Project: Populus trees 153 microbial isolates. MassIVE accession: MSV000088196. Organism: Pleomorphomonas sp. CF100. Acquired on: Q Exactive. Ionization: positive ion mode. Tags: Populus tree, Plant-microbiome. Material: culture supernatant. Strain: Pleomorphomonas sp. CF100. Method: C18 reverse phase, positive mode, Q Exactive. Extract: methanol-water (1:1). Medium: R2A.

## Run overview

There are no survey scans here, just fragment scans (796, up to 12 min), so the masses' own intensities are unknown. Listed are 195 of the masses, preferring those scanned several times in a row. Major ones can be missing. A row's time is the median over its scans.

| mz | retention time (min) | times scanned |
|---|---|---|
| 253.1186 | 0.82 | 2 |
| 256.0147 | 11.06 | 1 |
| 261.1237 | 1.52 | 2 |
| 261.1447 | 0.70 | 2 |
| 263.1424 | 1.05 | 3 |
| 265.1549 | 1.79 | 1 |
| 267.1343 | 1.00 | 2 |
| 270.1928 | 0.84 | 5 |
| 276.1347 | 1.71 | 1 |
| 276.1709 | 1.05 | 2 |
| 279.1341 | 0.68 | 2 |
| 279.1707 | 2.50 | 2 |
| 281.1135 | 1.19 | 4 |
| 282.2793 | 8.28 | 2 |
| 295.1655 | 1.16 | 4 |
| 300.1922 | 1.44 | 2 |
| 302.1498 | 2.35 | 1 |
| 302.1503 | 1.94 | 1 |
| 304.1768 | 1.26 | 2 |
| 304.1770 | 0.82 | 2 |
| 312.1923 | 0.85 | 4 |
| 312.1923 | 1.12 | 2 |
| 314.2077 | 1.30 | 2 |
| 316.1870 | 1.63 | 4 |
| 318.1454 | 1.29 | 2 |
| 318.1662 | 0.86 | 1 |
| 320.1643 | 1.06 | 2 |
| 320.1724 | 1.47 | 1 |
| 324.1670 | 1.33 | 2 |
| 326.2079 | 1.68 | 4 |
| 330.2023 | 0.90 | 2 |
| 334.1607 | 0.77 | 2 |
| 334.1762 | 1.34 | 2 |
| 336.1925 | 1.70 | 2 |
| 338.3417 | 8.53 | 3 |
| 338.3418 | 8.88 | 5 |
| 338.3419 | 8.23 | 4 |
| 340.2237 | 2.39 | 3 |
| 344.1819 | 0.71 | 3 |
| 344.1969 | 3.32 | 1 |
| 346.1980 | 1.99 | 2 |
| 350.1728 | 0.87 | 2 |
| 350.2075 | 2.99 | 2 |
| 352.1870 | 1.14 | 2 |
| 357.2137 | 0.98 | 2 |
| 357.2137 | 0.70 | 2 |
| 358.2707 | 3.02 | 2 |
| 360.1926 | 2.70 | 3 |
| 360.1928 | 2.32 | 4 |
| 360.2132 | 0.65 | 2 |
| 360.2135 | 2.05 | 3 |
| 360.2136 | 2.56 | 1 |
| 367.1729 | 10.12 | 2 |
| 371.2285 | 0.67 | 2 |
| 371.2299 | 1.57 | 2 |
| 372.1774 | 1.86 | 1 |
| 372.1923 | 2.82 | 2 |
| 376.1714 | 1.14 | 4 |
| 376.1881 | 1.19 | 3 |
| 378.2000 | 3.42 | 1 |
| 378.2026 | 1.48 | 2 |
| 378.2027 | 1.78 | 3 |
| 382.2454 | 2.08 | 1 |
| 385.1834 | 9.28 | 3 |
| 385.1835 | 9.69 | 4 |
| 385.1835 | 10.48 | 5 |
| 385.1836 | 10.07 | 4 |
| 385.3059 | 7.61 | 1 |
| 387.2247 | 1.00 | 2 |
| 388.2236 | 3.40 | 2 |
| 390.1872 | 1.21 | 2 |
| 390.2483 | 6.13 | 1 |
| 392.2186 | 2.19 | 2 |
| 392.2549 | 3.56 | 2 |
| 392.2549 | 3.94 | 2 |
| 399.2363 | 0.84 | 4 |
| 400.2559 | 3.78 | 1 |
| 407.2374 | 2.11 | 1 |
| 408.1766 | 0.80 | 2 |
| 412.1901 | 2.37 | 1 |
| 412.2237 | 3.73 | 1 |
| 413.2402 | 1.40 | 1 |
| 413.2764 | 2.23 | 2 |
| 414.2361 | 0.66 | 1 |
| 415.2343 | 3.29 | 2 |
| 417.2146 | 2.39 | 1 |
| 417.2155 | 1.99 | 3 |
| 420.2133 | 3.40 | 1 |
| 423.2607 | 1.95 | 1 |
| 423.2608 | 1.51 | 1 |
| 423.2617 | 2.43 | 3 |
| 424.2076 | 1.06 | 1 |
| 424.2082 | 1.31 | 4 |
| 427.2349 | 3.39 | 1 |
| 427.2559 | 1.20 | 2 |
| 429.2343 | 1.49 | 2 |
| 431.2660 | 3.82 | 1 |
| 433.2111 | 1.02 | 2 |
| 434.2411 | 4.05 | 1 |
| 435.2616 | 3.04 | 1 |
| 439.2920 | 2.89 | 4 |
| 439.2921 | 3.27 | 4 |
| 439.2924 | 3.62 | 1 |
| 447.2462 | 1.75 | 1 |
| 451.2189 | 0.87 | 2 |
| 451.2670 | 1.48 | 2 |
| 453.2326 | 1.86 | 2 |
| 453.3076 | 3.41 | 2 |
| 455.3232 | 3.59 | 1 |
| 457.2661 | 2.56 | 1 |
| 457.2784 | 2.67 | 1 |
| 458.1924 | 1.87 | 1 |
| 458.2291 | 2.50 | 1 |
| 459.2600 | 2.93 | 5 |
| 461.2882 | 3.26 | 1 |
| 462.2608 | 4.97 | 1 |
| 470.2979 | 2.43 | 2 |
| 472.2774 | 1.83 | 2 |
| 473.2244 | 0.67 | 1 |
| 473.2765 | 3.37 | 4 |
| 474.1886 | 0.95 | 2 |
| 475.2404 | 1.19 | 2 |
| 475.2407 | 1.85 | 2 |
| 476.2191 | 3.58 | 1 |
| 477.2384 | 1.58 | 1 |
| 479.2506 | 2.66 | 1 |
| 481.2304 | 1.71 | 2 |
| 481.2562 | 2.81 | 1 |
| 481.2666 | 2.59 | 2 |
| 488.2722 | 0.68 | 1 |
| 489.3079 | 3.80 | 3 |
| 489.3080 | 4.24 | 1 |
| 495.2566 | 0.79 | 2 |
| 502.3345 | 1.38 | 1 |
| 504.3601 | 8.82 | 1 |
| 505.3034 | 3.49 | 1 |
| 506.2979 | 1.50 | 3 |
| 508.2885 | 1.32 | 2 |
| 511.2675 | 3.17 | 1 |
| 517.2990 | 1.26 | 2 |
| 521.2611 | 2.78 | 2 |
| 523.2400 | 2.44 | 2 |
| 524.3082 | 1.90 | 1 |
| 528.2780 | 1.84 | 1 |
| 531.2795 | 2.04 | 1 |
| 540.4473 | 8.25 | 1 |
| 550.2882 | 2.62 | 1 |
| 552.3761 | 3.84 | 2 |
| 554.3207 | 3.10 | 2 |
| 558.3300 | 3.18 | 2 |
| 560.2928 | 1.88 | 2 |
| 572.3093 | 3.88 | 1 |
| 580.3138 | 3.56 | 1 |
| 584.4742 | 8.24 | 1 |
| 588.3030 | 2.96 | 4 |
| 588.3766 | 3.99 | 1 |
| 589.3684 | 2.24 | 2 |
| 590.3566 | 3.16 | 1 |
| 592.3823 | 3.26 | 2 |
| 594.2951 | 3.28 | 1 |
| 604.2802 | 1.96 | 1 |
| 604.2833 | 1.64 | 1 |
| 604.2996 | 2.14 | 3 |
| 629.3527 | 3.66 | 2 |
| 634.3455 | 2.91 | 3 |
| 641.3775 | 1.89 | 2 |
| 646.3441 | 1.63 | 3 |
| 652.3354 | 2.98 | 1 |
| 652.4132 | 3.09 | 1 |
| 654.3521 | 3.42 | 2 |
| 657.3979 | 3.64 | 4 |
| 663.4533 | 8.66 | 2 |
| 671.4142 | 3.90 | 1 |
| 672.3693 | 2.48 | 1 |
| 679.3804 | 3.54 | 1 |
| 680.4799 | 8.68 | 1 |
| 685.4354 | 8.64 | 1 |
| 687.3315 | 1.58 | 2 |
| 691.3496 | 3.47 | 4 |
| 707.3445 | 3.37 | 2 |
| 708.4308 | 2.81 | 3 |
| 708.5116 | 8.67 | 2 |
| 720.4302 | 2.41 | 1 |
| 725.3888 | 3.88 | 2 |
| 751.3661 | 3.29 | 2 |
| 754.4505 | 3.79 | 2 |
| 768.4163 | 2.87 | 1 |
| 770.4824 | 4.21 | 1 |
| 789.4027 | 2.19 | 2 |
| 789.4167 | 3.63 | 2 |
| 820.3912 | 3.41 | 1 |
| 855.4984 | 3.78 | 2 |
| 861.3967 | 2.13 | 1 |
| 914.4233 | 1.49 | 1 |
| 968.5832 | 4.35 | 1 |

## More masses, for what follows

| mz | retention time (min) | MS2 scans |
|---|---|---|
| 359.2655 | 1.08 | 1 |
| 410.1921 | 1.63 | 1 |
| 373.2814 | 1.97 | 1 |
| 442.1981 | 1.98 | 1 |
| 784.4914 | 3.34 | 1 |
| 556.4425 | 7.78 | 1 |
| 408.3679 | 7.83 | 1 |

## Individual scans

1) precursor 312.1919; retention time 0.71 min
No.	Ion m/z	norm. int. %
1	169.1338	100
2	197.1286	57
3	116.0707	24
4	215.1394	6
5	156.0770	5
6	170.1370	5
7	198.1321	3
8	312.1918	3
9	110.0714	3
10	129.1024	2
[M+H]+ of C15H25N3O4; a weak lead is Pro-Val-Pro, CC(C)C(NC(=O)C1CCCN1)C(=O)N1CCCC1C(=O)O or something close to it. Likely class: Carboxylic acids and derivatives.
Ranked candidates for C15H25N3O4 [M+H]+:
- Pro-Val-Pro, CC(C)C(NC(=O)C1CCCN1)C(=O)N1CCCC1C(=O)O (0.42)
- Val-pro-pro, CC(C)C(N)C(=O)N1CCCC1C(=O)N1CCCC1C(=O)O (0.11)
- not listed (0.47)
Peaks:
- 116.0707 C5H10NO2+
- 156.0770 C6H10N3O2+
- 169.1338 C9H17N2O+
- 197.1286 C10H17N2O2+
- 215.1394 C10H19N2O3+ (C5H7NO lost)
- 312.1918 precursor

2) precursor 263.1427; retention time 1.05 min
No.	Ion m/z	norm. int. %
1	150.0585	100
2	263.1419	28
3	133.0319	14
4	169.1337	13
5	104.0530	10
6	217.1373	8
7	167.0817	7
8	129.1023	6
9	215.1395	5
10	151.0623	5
[M+H]+ of C11H22N2O3S; a weak lead is H-Ile-Met-OH, CCC(C)C(N)C(=O)NC(CCSC)C(=O)O or something close to it. Likely class: Carboxylic acids and derivatives.
Peaks:
- 104.0530 C4H10NS+
- 133.0319 C5H9O2S+
- 150.0585 C5H12NO2S+
- 167.0817 C8H11N2O2+
- 169.1337 C9H17N2O+ (C2H6O2S lost)
- 215.1395 C10H19N2O3+ (CH4S lost)
- 217.1373 C10H21N2OS+ (CH2O2 lost)
- 263.1419 precursor

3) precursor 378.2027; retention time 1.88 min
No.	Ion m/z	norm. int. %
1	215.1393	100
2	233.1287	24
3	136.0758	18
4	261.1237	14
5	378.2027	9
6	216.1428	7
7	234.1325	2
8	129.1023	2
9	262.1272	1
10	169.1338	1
[M+H]+ of C19H27N3O5; probably Tyr-Pro-Val, CC(C)C(NC(=O)C1CCCN1C(=O)C(N)Cc1ccc(O)cc1)C(=O)O or a near isomer. Likely class: Carboxylic acids and derivatives.
Peaks:
- 215.1393 C10H19N2O3+
- 233.1287 C13H17N2O2+
- 261.1237 C14H17N2O3+
- 378.2027 precursor

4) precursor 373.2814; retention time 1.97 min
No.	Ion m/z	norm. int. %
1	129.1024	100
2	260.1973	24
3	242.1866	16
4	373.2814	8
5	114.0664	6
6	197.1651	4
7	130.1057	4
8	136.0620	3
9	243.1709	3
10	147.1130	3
[M+H]+ of C18H36N4O4; a weak lead is Lys-Ile-Leu, CCC(C)C(NC(=O)C(N)CCCCN)C(=O)NC(CC(C)C)C(=O)O or something close to it. Likely class: Polypeptides.
Peaks:
- 114.0664 C4H8N3O+
- 197.1651 C11H21N2O+
- 242.1866 C12H24N3O2+
- 260.1973 C12H26N3O3+
- 373.2814 precursor

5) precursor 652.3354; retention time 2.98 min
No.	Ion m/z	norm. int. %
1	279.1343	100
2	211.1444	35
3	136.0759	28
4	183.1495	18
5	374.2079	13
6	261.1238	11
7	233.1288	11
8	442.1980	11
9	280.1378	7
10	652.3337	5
[M+H]+ of C34H45N5O8; a weak lead is CC(C)CC(N)C(=O)N1CCCC1C(=O)NC(Cc1ccc(O)cc1)C(=O)N1CCCC1C(=O)NC(Cc1ccc(O)cc1)C(=O)O or something close to it.
Ranked candidates for C34H45N5O8 [M+H]+:
- CC(C)CC(N)C(=O)N1CCCC1C(=O)NC(Cc1ccc(O)cc1)C(=O)N1CCCC1C(=O)NC(Cc1ccc(O)cc1)C(=O)O (0.24)
- CCC(C)C(N)C(=O)N1CCCC1C(=O)NC(Cc1ccc(O)cc1)C(=O)N1CCCC1C(=O)NC(Cc1ccc(O)cc1)C(=O)O (in silico) (0.04)
- not listed (0.72)
Peaks:
- 183.1495 C10H19N2O+
- 211.1444 C11H19N2O2+
- 233.1288 C13H17N2O2+
- 261.1238 C14H17N2O3+
- 279.1343 C14H19N2O4+
- 374.2079 C20H28N3O4+
- 442.1980 C23H28N3O6+
- 652.3337 precursor

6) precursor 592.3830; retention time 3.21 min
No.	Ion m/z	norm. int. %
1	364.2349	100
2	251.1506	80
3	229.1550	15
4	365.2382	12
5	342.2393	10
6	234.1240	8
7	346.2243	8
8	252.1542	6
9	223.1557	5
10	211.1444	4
[M+H]+ of C29H49N7O6; a weak lead is CCC(C)C(NC(=O)C1CCCN1C(=O)C(Cc1cnc[nH]1)NC(=O)C(CC(C)C)NC(=O)C(N)CC(C)C)C(=O)O or something close to it. Likely class: Polypeptides.
Peaks:
- 211.1444 C11H19N2O2+
- 223.1557 C11H19N4O+
- 229.1550 C11H21N2O3+
- 234.1240 C12H16N3O2+
- 251.1506 C12H19N4O2+
- 346.2243 C18H28N5O2+
- 364.2349 C18H30N5O3+

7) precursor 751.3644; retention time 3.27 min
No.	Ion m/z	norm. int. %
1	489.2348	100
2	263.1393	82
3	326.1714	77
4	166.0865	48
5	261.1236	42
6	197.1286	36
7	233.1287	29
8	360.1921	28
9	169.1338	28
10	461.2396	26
[M+H]+ of C38H50N6O10; probably CC(C)C(NC(=O)C1CCCN1C(=O)C(N)Cc1ccc(O)cc1)C(=O)NC(CCC(=O)O)C(=O)N1CCCC1C(=O)NC(Cc1ccccc1)C(=O)O or a near isomer. Likely class: Carboxylic acids and derivatives. This scan alone may not settle the call.
Peaks:
- 166.0865 C9H12NO2+
- 169.1338 C9H17N2O+
- 197.1286 C10H17N2O2+
- 233.1287 C13H17N2O2+
- 261.1236 C14H17N2O3+
- 263.1393 C14H19N2O3+
- 326.1714 C15H24N3O5+
- 360.1921 C19H26N3O4+
- 489.2348 C24H33N4O7+

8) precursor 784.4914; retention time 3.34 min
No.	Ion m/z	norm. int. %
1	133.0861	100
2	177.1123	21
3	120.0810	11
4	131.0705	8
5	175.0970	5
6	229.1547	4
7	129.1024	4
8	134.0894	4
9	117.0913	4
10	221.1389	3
Tentatively HO-PEG17-OH, OCCOCCOCCOCCOCCOCCOCCOCCOCCOCCOCCOCCOCCOCCOCCOCCOCCO (C34H70O18, [M+NH4]+). Likely class: Organooxygen compounds.
Ranked candidates for C34H70O18 [M+NH4]+:
- HO-PEG17-OH, OCCOCCOCCOCCOCCOCCOCCOCCOCCOCCOCCOCCOCCOCCOCCOCCOCCO (0.56)
- not listed (0.44)
Peaks:
- 131.0705 C6H11O3+
- 133.0861 C6H13O3+
- 175.0970 C8H15O4+
- 177.1123 C8H17O4+

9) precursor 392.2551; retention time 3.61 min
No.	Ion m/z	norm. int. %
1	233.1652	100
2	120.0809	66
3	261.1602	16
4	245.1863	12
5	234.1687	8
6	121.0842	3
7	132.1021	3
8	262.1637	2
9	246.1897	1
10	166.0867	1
[M+H]+ of C21H33N3O4; a weak lead is Phe-Leu-Leu, CC(C)CC(NC(=O)C(CC(C)C)NC(=O)C(N)Cc1ccccc1)C(=O)O or something close to it. Likely class: Polypeptides.
Ranked candidates for C21H33N3O4 [M+H]+:
- Phe-Leu-Leu, CC(C)CC(NC(=O)C(CC(C)C)NC(=O)C(N)Cc1ccccc1)C(=O)O (0.34)
- Phe-Leu-Ile, CCC(C)C(NC(=O)C(CC(C)C)NC(=O)C(N)Cc1ccccc1)C(=O)O (0.14)
- Phe-Ile-Leu, CCC(C)C(NC(=O)C(N)Cc1ccccc1)C(=O)NC(CC(C)C)C(=O)O (0.08)
- Phe-Ile-Ile, CCC(C)C(NC(=O)C(NC(=O)C(N)Cc1ccccc1)C(C)CC)C(=O)O (0.05)
- not listed (0.39)
Peaks:
- 233.1652 C14H21N2O+
- 245.1863 C12H25N2O3+
- 261.1602 C15H21N2O2+

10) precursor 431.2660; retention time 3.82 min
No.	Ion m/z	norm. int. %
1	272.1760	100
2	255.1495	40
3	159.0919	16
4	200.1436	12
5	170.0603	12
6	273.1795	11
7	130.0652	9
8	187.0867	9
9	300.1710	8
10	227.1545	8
[M+H]+ of C23H34N4O4; a weak lead is CCC(C)C(NC(=O)C(N)Cc1c[nH]c2ccccc12)C(=O)NC(CC(C)C)C(=O)O or something close to it.
Ranked candidates for C23H34N4O4 [M+H]+:
- CCC(C)C(NC(=O)C(N)Cc1c[nH]c2ccccc12)C(=O)NC(CC(C)C)C(=O)O (0.13)
- CCC(C)C(NC(=O)C(CC(C)C)NC(=O)C(N)Cc1c[nH]c2ccccc12)C(=O)O (0.11)
- CCC(C)C(NC(=O)C(NC(=O)C(N)Cc1c[nH]c2ccccc12)C(C)CC)C(=O)O (0.09)
- CC(C)CC(NC(=O)C(CC(C)C)NC(=O)C(N)Cc1c[nH]c2ccccc12)C(=O)O (0.09)
- not listed (0.58)
Peaks:
- 130.0652 C9H8N+
- 159.0919 C10H11N2+
- 170.0603 C11H8NO+
- 187.0867 C11H11N2O+
- 200.1436 C14H18N+
- 227.1545 C15H19N2+
- 255.1495 C16H19N2O+
- 272.1760 C16H22N3O+
- 300.1710 C17H22N3O2+

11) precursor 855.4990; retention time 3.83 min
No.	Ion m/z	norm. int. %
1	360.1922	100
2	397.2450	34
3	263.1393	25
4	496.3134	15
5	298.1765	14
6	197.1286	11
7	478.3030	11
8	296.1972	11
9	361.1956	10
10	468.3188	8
[M+H]+ of C43H66N8O10; a weak lead is CC(C)C(NC(=O)C(NC(=O)C1CCCN1C(=O)C(N)C(C)O)C(C)C)C(=O)NC(C(=O)N1CCCC1C(=O)N1CCCC1C(=O)NC(Cc1ccccc1)C(=O)O)C(C)C or something close to it. Likely class: Polypeptides.
Peaks:
- 197.1286 C10H17N2O2+
- 263.1393 C14H19N2O3+
- 296.1972 C15H26N3O3+
- 298.1765 C14H24N3O4+

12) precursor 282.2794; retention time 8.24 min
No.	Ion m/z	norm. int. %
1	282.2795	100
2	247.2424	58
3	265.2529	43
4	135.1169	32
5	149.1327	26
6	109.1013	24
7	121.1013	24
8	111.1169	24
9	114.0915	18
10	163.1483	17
A weak lead: FA 18:1 amide, C18H35NO, [M+H]+.
Peaks:
- 109.1013 C8H13+
- 111.1169 C8H15+
- 114.0915 C6H12NO+
- 121.1013 C9H13+
- 135.1169 C10H15+
- 149.1327 C11H17+
- 247.2424 C18H31+ (H2O + NH3 lost)
- 265.2529 C18H33O+ (NH3 lost)
- 282.2795 precursor

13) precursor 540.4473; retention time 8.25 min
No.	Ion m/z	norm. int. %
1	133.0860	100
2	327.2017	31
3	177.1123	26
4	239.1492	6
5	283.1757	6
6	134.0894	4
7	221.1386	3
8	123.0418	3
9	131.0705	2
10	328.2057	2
[M+NH4]+ of C28H58O8; a weak lead is CCCCCCCCCCCCCCOCCOCCOCCOCCOCCOCCOCCO or something close to it. Likely class: Organooxygen compounds.
Peaks:
- 239.1492 C10H23O6+
- 283.1757 C12H27O7+
- 327.2017 C14H31O8+

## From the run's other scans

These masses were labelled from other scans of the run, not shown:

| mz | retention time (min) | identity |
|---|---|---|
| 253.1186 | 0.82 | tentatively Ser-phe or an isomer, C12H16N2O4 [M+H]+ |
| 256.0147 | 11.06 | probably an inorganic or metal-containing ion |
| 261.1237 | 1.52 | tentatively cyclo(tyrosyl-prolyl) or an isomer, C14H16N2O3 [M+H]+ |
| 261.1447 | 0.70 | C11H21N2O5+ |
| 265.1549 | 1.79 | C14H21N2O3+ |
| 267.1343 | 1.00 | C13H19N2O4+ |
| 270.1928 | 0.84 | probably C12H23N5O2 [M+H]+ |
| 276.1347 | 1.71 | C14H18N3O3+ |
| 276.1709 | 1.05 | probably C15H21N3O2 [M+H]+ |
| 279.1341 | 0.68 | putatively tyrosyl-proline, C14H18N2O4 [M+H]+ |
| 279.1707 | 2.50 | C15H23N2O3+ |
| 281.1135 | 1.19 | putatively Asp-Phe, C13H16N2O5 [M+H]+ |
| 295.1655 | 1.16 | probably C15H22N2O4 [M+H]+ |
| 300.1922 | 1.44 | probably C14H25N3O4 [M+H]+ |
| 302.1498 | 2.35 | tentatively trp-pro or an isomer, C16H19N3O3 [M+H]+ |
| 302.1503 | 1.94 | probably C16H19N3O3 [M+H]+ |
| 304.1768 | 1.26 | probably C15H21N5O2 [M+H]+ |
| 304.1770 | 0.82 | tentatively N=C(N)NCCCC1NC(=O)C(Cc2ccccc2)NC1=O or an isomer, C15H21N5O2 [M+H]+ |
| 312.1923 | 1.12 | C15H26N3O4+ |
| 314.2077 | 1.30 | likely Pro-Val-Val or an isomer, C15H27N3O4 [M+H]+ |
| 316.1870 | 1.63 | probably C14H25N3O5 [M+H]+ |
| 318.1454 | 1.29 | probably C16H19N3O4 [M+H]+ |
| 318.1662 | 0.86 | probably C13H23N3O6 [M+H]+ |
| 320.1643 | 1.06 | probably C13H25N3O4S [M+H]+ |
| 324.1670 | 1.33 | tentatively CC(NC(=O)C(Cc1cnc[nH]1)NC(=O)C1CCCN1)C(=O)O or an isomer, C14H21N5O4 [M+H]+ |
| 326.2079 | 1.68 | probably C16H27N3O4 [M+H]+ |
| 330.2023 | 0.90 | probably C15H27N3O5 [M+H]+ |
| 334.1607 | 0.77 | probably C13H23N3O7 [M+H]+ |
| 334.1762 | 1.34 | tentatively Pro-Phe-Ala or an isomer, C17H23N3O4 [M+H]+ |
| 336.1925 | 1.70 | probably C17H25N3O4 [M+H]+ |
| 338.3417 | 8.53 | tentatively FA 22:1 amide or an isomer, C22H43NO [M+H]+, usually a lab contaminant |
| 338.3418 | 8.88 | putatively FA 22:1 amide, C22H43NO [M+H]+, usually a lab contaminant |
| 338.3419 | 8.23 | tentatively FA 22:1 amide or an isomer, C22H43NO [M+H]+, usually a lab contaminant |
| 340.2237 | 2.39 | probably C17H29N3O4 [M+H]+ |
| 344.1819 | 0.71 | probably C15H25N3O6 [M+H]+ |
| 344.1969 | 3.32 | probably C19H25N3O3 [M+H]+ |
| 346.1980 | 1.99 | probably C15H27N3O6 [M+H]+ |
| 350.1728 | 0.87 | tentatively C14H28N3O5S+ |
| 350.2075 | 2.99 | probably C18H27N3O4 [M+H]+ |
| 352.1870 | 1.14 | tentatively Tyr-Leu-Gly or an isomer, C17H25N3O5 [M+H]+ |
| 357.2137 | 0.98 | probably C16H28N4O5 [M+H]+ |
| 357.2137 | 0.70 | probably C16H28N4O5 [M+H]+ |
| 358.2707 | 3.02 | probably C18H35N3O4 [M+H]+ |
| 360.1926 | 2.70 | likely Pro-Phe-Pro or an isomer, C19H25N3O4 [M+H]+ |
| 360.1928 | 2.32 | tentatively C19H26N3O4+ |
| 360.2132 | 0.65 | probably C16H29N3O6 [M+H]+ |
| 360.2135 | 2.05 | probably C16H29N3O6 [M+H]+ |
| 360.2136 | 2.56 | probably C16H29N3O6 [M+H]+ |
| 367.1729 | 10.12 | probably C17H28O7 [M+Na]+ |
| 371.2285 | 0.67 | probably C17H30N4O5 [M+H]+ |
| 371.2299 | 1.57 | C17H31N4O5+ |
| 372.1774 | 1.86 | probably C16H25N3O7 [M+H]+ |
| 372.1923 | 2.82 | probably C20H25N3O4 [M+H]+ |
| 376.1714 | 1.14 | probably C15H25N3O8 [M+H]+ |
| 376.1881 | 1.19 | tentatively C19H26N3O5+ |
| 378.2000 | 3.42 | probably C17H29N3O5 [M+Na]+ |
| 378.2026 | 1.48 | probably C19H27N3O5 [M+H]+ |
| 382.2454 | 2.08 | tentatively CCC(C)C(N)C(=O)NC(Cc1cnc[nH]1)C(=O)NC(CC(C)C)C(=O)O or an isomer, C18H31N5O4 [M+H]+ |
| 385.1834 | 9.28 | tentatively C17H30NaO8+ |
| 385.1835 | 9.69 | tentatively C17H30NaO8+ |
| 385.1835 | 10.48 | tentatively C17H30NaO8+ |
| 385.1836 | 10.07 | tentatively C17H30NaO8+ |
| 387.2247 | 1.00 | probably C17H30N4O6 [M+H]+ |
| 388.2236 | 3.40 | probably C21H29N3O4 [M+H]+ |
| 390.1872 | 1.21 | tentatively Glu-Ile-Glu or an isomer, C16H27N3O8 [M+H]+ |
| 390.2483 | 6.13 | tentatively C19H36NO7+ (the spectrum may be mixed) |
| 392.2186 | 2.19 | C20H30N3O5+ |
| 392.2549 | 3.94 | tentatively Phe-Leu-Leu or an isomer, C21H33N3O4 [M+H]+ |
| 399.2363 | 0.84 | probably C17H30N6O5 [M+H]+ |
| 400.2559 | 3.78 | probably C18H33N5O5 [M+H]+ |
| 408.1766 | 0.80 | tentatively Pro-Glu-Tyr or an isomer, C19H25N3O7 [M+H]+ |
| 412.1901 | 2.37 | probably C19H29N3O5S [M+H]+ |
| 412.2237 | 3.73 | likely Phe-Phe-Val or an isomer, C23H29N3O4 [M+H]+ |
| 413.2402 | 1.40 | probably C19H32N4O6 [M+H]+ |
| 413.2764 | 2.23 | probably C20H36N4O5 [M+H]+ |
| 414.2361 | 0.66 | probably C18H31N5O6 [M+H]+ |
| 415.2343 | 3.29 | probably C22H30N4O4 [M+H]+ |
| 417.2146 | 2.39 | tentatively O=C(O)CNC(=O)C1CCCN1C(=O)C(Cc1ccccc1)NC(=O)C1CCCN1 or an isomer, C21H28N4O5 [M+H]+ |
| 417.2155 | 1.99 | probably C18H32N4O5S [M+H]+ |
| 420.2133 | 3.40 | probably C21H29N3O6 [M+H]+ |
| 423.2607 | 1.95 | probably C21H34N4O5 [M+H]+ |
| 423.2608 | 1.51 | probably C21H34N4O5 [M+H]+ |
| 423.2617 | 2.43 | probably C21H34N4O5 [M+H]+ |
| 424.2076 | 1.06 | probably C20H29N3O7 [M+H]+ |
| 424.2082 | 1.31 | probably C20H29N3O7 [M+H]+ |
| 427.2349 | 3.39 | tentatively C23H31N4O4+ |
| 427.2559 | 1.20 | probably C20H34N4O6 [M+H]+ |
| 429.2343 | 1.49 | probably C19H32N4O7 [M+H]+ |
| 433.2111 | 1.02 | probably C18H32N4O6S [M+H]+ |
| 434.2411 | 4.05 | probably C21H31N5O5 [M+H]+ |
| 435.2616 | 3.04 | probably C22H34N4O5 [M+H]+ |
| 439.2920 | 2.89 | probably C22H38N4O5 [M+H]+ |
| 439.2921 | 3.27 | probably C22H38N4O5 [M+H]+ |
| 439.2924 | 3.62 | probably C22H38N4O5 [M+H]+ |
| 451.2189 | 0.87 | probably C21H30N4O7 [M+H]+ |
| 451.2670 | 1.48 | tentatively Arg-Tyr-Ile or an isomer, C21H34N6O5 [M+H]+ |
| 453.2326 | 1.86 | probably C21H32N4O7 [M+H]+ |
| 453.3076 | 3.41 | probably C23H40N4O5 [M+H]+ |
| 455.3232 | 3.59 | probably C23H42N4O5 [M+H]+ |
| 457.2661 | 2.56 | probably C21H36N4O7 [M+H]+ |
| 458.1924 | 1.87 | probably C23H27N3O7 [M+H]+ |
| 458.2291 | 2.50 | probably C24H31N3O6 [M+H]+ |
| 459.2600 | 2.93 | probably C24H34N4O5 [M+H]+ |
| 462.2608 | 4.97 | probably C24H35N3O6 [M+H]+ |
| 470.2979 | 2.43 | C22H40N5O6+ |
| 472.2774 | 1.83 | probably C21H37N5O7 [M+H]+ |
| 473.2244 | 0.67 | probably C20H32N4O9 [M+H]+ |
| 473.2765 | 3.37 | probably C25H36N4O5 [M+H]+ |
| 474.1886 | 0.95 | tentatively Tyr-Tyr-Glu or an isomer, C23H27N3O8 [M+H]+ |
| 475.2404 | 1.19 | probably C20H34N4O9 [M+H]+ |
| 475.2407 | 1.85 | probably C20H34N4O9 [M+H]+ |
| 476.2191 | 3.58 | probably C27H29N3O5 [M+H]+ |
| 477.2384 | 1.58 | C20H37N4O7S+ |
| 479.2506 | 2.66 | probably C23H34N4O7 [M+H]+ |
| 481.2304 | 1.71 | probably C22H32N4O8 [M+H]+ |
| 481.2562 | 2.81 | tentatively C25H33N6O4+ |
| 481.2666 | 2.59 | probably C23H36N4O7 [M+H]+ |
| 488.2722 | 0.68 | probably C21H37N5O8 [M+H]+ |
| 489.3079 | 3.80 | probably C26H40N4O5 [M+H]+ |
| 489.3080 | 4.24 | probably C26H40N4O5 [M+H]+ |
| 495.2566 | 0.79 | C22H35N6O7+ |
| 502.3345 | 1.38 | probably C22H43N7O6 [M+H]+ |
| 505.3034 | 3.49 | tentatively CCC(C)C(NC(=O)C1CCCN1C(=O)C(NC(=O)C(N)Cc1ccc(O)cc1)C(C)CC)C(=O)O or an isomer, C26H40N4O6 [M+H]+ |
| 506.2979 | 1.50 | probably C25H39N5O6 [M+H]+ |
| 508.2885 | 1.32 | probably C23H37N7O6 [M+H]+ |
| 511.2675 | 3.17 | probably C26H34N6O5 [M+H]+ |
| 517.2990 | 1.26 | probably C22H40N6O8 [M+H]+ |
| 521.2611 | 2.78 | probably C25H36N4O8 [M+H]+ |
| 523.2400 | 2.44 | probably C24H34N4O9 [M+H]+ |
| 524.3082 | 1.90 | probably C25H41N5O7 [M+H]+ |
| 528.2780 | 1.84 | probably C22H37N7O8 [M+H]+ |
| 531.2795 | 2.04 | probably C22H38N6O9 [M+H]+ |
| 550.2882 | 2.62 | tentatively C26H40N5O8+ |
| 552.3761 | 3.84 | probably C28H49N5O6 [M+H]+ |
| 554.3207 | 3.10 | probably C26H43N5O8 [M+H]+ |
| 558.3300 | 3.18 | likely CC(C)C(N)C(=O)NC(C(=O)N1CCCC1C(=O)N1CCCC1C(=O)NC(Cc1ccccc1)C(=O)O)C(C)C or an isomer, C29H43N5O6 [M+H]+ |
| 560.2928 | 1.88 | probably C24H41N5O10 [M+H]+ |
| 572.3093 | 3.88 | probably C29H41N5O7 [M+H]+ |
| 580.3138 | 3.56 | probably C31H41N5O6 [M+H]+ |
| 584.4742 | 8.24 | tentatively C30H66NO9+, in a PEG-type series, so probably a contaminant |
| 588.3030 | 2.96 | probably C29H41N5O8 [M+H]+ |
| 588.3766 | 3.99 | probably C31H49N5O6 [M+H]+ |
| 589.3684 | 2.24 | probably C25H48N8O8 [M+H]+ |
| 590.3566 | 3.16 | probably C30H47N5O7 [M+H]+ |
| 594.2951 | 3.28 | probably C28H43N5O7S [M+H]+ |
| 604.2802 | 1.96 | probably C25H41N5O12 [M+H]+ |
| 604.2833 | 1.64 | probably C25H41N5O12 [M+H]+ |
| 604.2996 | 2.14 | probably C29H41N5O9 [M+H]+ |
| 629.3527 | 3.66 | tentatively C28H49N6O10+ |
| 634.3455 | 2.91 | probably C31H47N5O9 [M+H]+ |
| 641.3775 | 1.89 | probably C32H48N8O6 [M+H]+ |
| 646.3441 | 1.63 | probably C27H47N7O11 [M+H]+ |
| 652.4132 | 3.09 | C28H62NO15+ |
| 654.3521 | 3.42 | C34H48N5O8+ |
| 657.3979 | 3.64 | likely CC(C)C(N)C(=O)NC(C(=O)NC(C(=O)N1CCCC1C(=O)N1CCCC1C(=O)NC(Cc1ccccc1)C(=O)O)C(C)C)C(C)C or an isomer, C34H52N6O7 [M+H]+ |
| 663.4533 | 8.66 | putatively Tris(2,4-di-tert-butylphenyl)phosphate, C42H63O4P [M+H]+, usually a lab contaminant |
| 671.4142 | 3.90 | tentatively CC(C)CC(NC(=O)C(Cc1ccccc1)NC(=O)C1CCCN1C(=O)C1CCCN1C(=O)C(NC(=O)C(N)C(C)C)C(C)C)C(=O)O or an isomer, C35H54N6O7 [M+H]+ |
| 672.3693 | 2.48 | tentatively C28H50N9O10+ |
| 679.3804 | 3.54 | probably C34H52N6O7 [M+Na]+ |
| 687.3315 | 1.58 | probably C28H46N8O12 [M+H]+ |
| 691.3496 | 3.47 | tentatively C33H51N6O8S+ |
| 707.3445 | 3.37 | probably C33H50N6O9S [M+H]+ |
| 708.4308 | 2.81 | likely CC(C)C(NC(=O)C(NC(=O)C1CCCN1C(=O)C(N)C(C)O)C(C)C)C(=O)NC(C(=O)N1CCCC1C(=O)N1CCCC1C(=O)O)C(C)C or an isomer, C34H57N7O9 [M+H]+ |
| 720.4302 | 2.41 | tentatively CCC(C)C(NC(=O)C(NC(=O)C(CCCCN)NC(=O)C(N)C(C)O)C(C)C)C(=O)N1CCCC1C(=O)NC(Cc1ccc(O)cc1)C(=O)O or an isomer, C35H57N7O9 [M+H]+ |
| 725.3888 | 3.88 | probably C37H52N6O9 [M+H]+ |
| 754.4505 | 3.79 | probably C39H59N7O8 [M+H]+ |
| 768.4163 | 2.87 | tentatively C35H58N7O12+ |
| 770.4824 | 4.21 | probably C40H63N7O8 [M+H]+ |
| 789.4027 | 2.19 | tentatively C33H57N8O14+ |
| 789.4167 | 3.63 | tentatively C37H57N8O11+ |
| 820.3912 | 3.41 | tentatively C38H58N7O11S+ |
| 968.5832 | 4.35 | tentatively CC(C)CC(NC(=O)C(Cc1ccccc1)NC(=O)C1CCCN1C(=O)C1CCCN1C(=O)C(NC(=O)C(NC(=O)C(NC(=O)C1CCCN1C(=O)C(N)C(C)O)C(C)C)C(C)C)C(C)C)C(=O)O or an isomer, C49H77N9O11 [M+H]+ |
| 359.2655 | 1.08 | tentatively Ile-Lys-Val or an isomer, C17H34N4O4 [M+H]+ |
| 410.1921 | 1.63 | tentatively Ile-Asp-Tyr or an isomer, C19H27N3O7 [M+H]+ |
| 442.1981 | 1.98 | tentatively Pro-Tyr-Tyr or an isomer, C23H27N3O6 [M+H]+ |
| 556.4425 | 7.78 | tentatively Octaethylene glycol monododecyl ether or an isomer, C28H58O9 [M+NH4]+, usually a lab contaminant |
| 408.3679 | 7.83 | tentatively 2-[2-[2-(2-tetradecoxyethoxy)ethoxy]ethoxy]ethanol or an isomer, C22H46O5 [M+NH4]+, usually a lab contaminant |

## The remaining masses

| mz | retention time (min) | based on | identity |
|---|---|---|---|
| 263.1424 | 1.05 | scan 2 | tentatively H-Ile-Met-OH or an isomer, C11H22N2O3S [M+H]+ |
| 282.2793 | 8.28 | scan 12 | tentatively FA 18:1 amide, C18H35NO [M+H]+, usually a lab contaminant |
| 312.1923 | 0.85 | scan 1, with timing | tentatively Pro-Val-Pro or an isomer, C15H25N3O4 [M+H]+, though it may just be [M+H-H2O]+ of the molecule that gives 330.2023 (C15H27N3O5) |
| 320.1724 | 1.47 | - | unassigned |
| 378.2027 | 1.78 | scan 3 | likely Tyr-Pro-Val or an isomer, C19H27N3O5 [M+H]+ |
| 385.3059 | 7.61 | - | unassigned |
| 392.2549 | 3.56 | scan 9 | tentatively Phe-Leu-Leu or an isomer, C21H33N3O4 [M+H]+ |
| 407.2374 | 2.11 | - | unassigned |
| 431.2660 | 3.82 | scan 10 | tentatively CCC(C)C(NC(=O)C(N)Cc1c[nH]c2ccccc12)C(=O)NC(CC(C)C)C(=O)O or an isomer, C23H34N4O4 [M+H]+ |
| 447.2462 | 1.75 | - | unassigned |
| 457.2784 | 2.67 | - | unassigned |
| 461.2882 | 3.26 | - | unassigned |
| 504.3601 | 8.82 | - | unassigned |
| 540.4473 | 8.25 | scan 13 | tentatively CCCCCCCCCCCCCCOCCOCCOCCOCCOCCOCCOCCO or an isomer, C28H58O8 [M+NH4]+, usually a lab contaminant |
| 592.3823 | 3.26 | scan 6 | tentatively CCC(C)C(NC(=O)C1CCCN1C(=O)C(Cc1cnc[nH]1)NC(=O)C(CC(C)C)NC(=O)C(N)CC(C)C)C(=O)O or an isomer, C29H49N7O6 [M+H]+ |
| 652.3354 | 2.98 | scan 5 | tentatively CC(C)CC(N)C(=O)N1CCCC1C(=O)NC(Cc1ccc(O)cc1)C(=O)N1CCCC1C(=O)NC(Cc1ccc(O)cc1)C(=O)O or an isomer, C34H45N5O8 [M+H]+ |
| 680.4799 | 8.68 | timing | probably [M+NH4]+ of the molecule that gives 663.4533 (putatively Tris(2,4-di-tert-butylphenyl)phosphate), usually a lab contaminant |
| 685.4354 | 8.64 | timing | probably [M+Na]+ of the molecule that gives 663.4533 (putatively Tris(2,4-di-tert-butylphenyl)phosphate), usually a lab contaminant |
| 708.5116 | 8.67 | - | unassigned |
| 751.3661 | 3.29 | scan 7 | likely CC(C)C(NC(=O)C1CCCN1C(=O)C(N)Cc1ccc(O)cc1)C(=O)NC(CCC(=O)O)C(=O)N1CCCC1C(=O)NC(Cc1ccccc1)C(=O)O or an isomer, C38H50N6O10 [M+H]+ |
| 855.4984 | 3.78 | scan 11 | tentatively CC(C)C(NC(=O)C(NC(=O)C1CCCN1C(=O)C(N)C(C)O)C(C)C)C(=O)NC(C(=O)N1CCCC1C(=O)N1CCCC1C(=O)NC(Cc1ccccc1)C(=O)O)C(C)C or an isomer, C43H66N8O10 [M+H]+ |
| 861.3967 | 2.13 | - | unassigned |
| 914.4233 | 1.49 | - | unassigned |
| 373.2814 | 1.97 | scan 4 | tentatively Lys-Ile-Leu or an isomer, C18H36N4O4 [M+H]+ |
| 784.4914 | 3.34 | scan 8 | tentatively HO-PEG17-OH, C34H70O18 [M+NH4]+, usually a lab contaminant |

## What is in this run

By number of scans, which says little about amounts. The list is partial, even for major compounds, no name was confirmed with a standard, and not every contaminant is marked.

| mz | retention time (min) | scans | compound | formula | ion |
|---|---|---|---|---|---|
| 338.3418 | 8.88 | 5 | putatively FA 22:1 amide, usually a lab contaminant | C22H43NO | [M+H]+ |
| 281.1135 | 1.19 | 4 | putatively Asp-Phe | C13H16N2O5 | [M+H]+ |
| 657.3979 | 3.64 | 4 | likely CC(C)C(N)C(=O)NC(C(=O)NC(C(=O)N1CCCC1C(=O)N1CCCC1C(=O)NC(Cc1ccccc1)C(=O)O)C(C)C)C(C)C or an isomer | C34H52N6O7 | [M+H]+ |
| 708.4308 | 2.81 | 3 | likely CC(C)C(NC(=O)C(NC(=O)C1CCCN1C(=O)C(N)C(C)O)C(C)C)C(=O)NC(C(=O)N1CCCC1C(=O)N1CCCC1C(=O)O)C(C)C or an isomer | C34H57N7O9 | [M+H]+ |
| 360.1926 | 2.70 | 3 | likely Pro-Phe-Pro or an isomer | C19H25N3O4 | [M+H]+ |
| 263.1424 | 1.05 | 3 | tentatively H-Ile-Met-OH or an isomer | C11H22N2O3S | [M+H]+ |
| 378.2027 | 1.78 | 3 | likely Tyr-Pro-Val or an isomer | C19H27N3O5 | [M+H]+ |
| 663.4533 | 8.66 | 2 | putatively Tris(2,4-di-tert-butylphenyl)phosphate, usually a lab contaminant | C42H63O4P | [M+H]+ |
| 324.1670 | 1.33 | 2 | tentatively CC(NC(=O)C(Cc1cnc[nH]1)NC(=O)C1CCCN1)C(=O)O or an isomer | C14H21N5O4 | [M+H]+ |
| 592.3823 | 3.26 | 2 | tentatively CCC(C)C(NC(=O)C1CCCN1C(=O)C(Cc1cnc[nH]1)NC(=O)C(CC(C)C)NC(=O)C(N)CC(C)C)C(=O)O or an isomer | C29H49N7O6 | [M+H]+ |
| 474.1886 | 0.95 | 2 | tentatively Tyr-Tyr-Glu or an isomer | C23H27N3O8 | [M+H]+ |
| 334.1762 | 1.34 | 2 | tentatively Pro-Phe-Ala or an isomer | C17H23N3O4 | [M+H]+ |
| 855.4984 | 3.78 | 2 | tentatively CC(C)C(NC(=O)C(NC(=O)C1CCCN1C(=O)C(N)C(C)O)C(C)C)C(=O)NC(C(=O)N1CCCC1C(=O)N1CCCC1C(=O)NC(Cc1ccccc1)C(=O)O)C(C)C or an isomer | C43H66N8O10 | [M+H]+ |
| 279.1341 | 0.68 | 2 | putatively tyrosyl-proline | C14H18N2O4 | [M+H]+ |
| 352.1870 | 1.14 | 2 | tentatively Tyr-Leu-Gly or an isomer | C17H25N3O5 | [M+H]+ |
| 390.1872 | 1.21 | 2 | tentatively Glu-Ile-Glu or an isomer | C16H27N3O8 | [M+H]+ |
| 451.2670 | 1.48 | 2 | tentatively Arg-Tyr-Ile or an isomer | C21H34N6O5 | [M+H]+ |
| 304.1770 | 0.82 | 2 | tentatively N=C(N)NCCCC1NC(=O)C(Cc2ccccc2)NC1=O or an isomer | C15H21N5O2 | [M+H]+ |
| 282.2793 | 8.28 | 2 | tentatively FA 18:1 amide, usually a lab contaminant | C18H35NO | [M+H]+ |
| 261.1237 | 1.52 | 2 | tentatively cyclo(tyrosyl-prolyl) or an isomer | C14H16N2O3 | [M+H]+ |
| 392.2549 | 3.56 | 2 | tentatively Phe-Leu-Leu or an isomer | C21H33N3O4 | [M+H]+ |
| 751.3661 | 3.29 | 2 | likely CC(C)C(NC(=O)C1CCCN1C(=O)C(N)Cc1ccc(O)cc1)C(=O)NC(CCC(=O)O)C(=O)N1CCCC1C(=O)NC(Cc1ccccc1)C(=O)O or an isomer | C38H50N6O10 | [M+H]+ |
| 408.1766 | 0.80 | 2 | tentatively Pro-Glu-Tyr or an isomer | C19H25N3O7 | [M+H]+ |
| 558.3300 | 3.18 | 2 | likely CC(C)C(N)C(=O)NC(C(=O)N1CCCC1C(=O)N1CCCC1C(=O)NC(Cc1ccccc1)C(=O)O)C(C)C or an isomer | C29H43N5O6 | [M+H]+ |
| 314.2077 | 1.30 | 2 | likely Pro-Val-Val or an isomer | C15H27N3O4 | [M+H]+ |
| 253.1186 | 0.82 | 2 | tentatively Ser-phe or an isomer | C12H16N2O4 | [M+H]+ |
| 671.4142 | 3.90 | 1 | tentatively CC(C)CC(NC(=O)C(Cc1ccccc1)NC(=O)C1CCCN1C(=O)C1CCCN1C(=O)C(NC(=O)C(N)C(C)C)C(C)C)C(=O)O or an isomer | C35H54N6O7 | [M+H]+ |
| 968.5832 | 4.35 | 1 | tentatively CC(C)CC(NC(=O)C(Cc1ccccc1)NC(=O)C1CCCN1C(=O)C1CCCN1C(=O)C(NC(=O)C(NC(=O)C(NC(=O)C1CCCN1C(=O)C(N)C(C)O)C(C)C)C(C)C)C(C)C)C(=O)O or an isomer | C49H77N9O11 | [M+H]+ |
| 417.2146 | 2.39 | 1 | tentatively O=C(O)CNC(=O)C1CCCN1C(=O)C(Cc1ccccc1)NC(=O)C1CCCN1 or an isomer | C21H28N4O5 | [M+H]+ |
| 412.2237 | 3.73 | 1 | likely Phe-Phe-Val or an isomer | C23H29N3O4 | [M+H]+ |
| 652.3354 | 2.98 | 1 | tentatively CC(C)CC(N)C(=O)N1CCCC1C(=O)NC(Cc1ccc(O)cc1)C(=O)N1CCCC1C(=O)NC(Cc1ccc(O)cc1)C(=O)O or an isomer | C34H45N5O8 | [M+H]+ |
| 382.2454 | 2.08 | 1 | tentatively CCC(C)C(N)C(=O)NC(Cc1cnc[nH]1)C(=O)NC(CC(C)C)C(=O)O or an isomer | C18H31N5O4 | [M+H]+ |
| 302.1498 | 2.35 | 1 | tentatively trp-pro or an isomer | C16H19N3O3 | [M+H]+ |
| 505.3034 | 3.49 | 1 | tentatively CCC(C)C(NC(=O)C1CCCN1C(=O)C(NC(=O)C(N)Cc1ccc(O)cc1)C(C)CC)C(=O)O or an isomer | C26H40N4O6 | [M+H]+ |
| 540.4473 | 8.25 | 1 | tentatively CCCCCCCCCCCCCCOCCOCCOCCOCCOCCOCCOCCO or an isomer, usually a lab contaminant | C28H58O8 | [M+NH4]+ |
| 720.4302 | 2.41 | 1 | tentatively CCC(C)C(NC(=O)C(NC(=O)C(CCCCN)NC(=O)C(N)C(C)O)C(C)C)C(=O)N1CCCC1C(=O)NC(Cc1ccc(O)cc1)C(=O)O or an isomer | C35H57N7O9 | [M+H]+ |
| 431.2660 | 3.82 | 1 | tentatively CCC(C)C(NC(=O)C(N)Cc1c[nH]c2ccccc12)C(=O)NC(CC(C)C)C(=O)O or an isomer | C23H34N4O4 | [M+H]+ |
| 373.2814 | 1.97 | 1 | tentatively Lys-Ile-Leu or an isomer | C18H36N4O4 | [M+H]+ |
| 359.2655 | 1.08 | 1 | tentatively Ile-Lys-Val or an isomer | C17H34N4O4 | [M+H]+ |
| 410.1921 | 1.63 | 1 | tentatively Ile-Asp-Tyr or an isomer | C19H27N3O7 | [M+H]+ |
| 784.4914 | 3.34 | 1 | tentatively HO-PEG17-OH, usually a lab contaminant | C34H70O18 | [M+NH4]+ |
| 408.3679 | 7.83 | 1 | tentatively 2-[2-[2-(2-tetradecoxyethoxy)ethoxy]ethoxy]ethanol or an isomer, usually a lab contaminant | C22H46O5 | [M+NH4]+ |
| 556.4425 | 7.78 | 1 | tentatively Octaethylene glycol monododecyl ether or an isomer, usually a lab contaminant | C28H58O9 | [M+NH4]+ |
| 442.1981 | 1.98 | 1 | tentatively Pro-Tyr-Tyr or an isomer | C23H27N3O6 | [M+H]+ |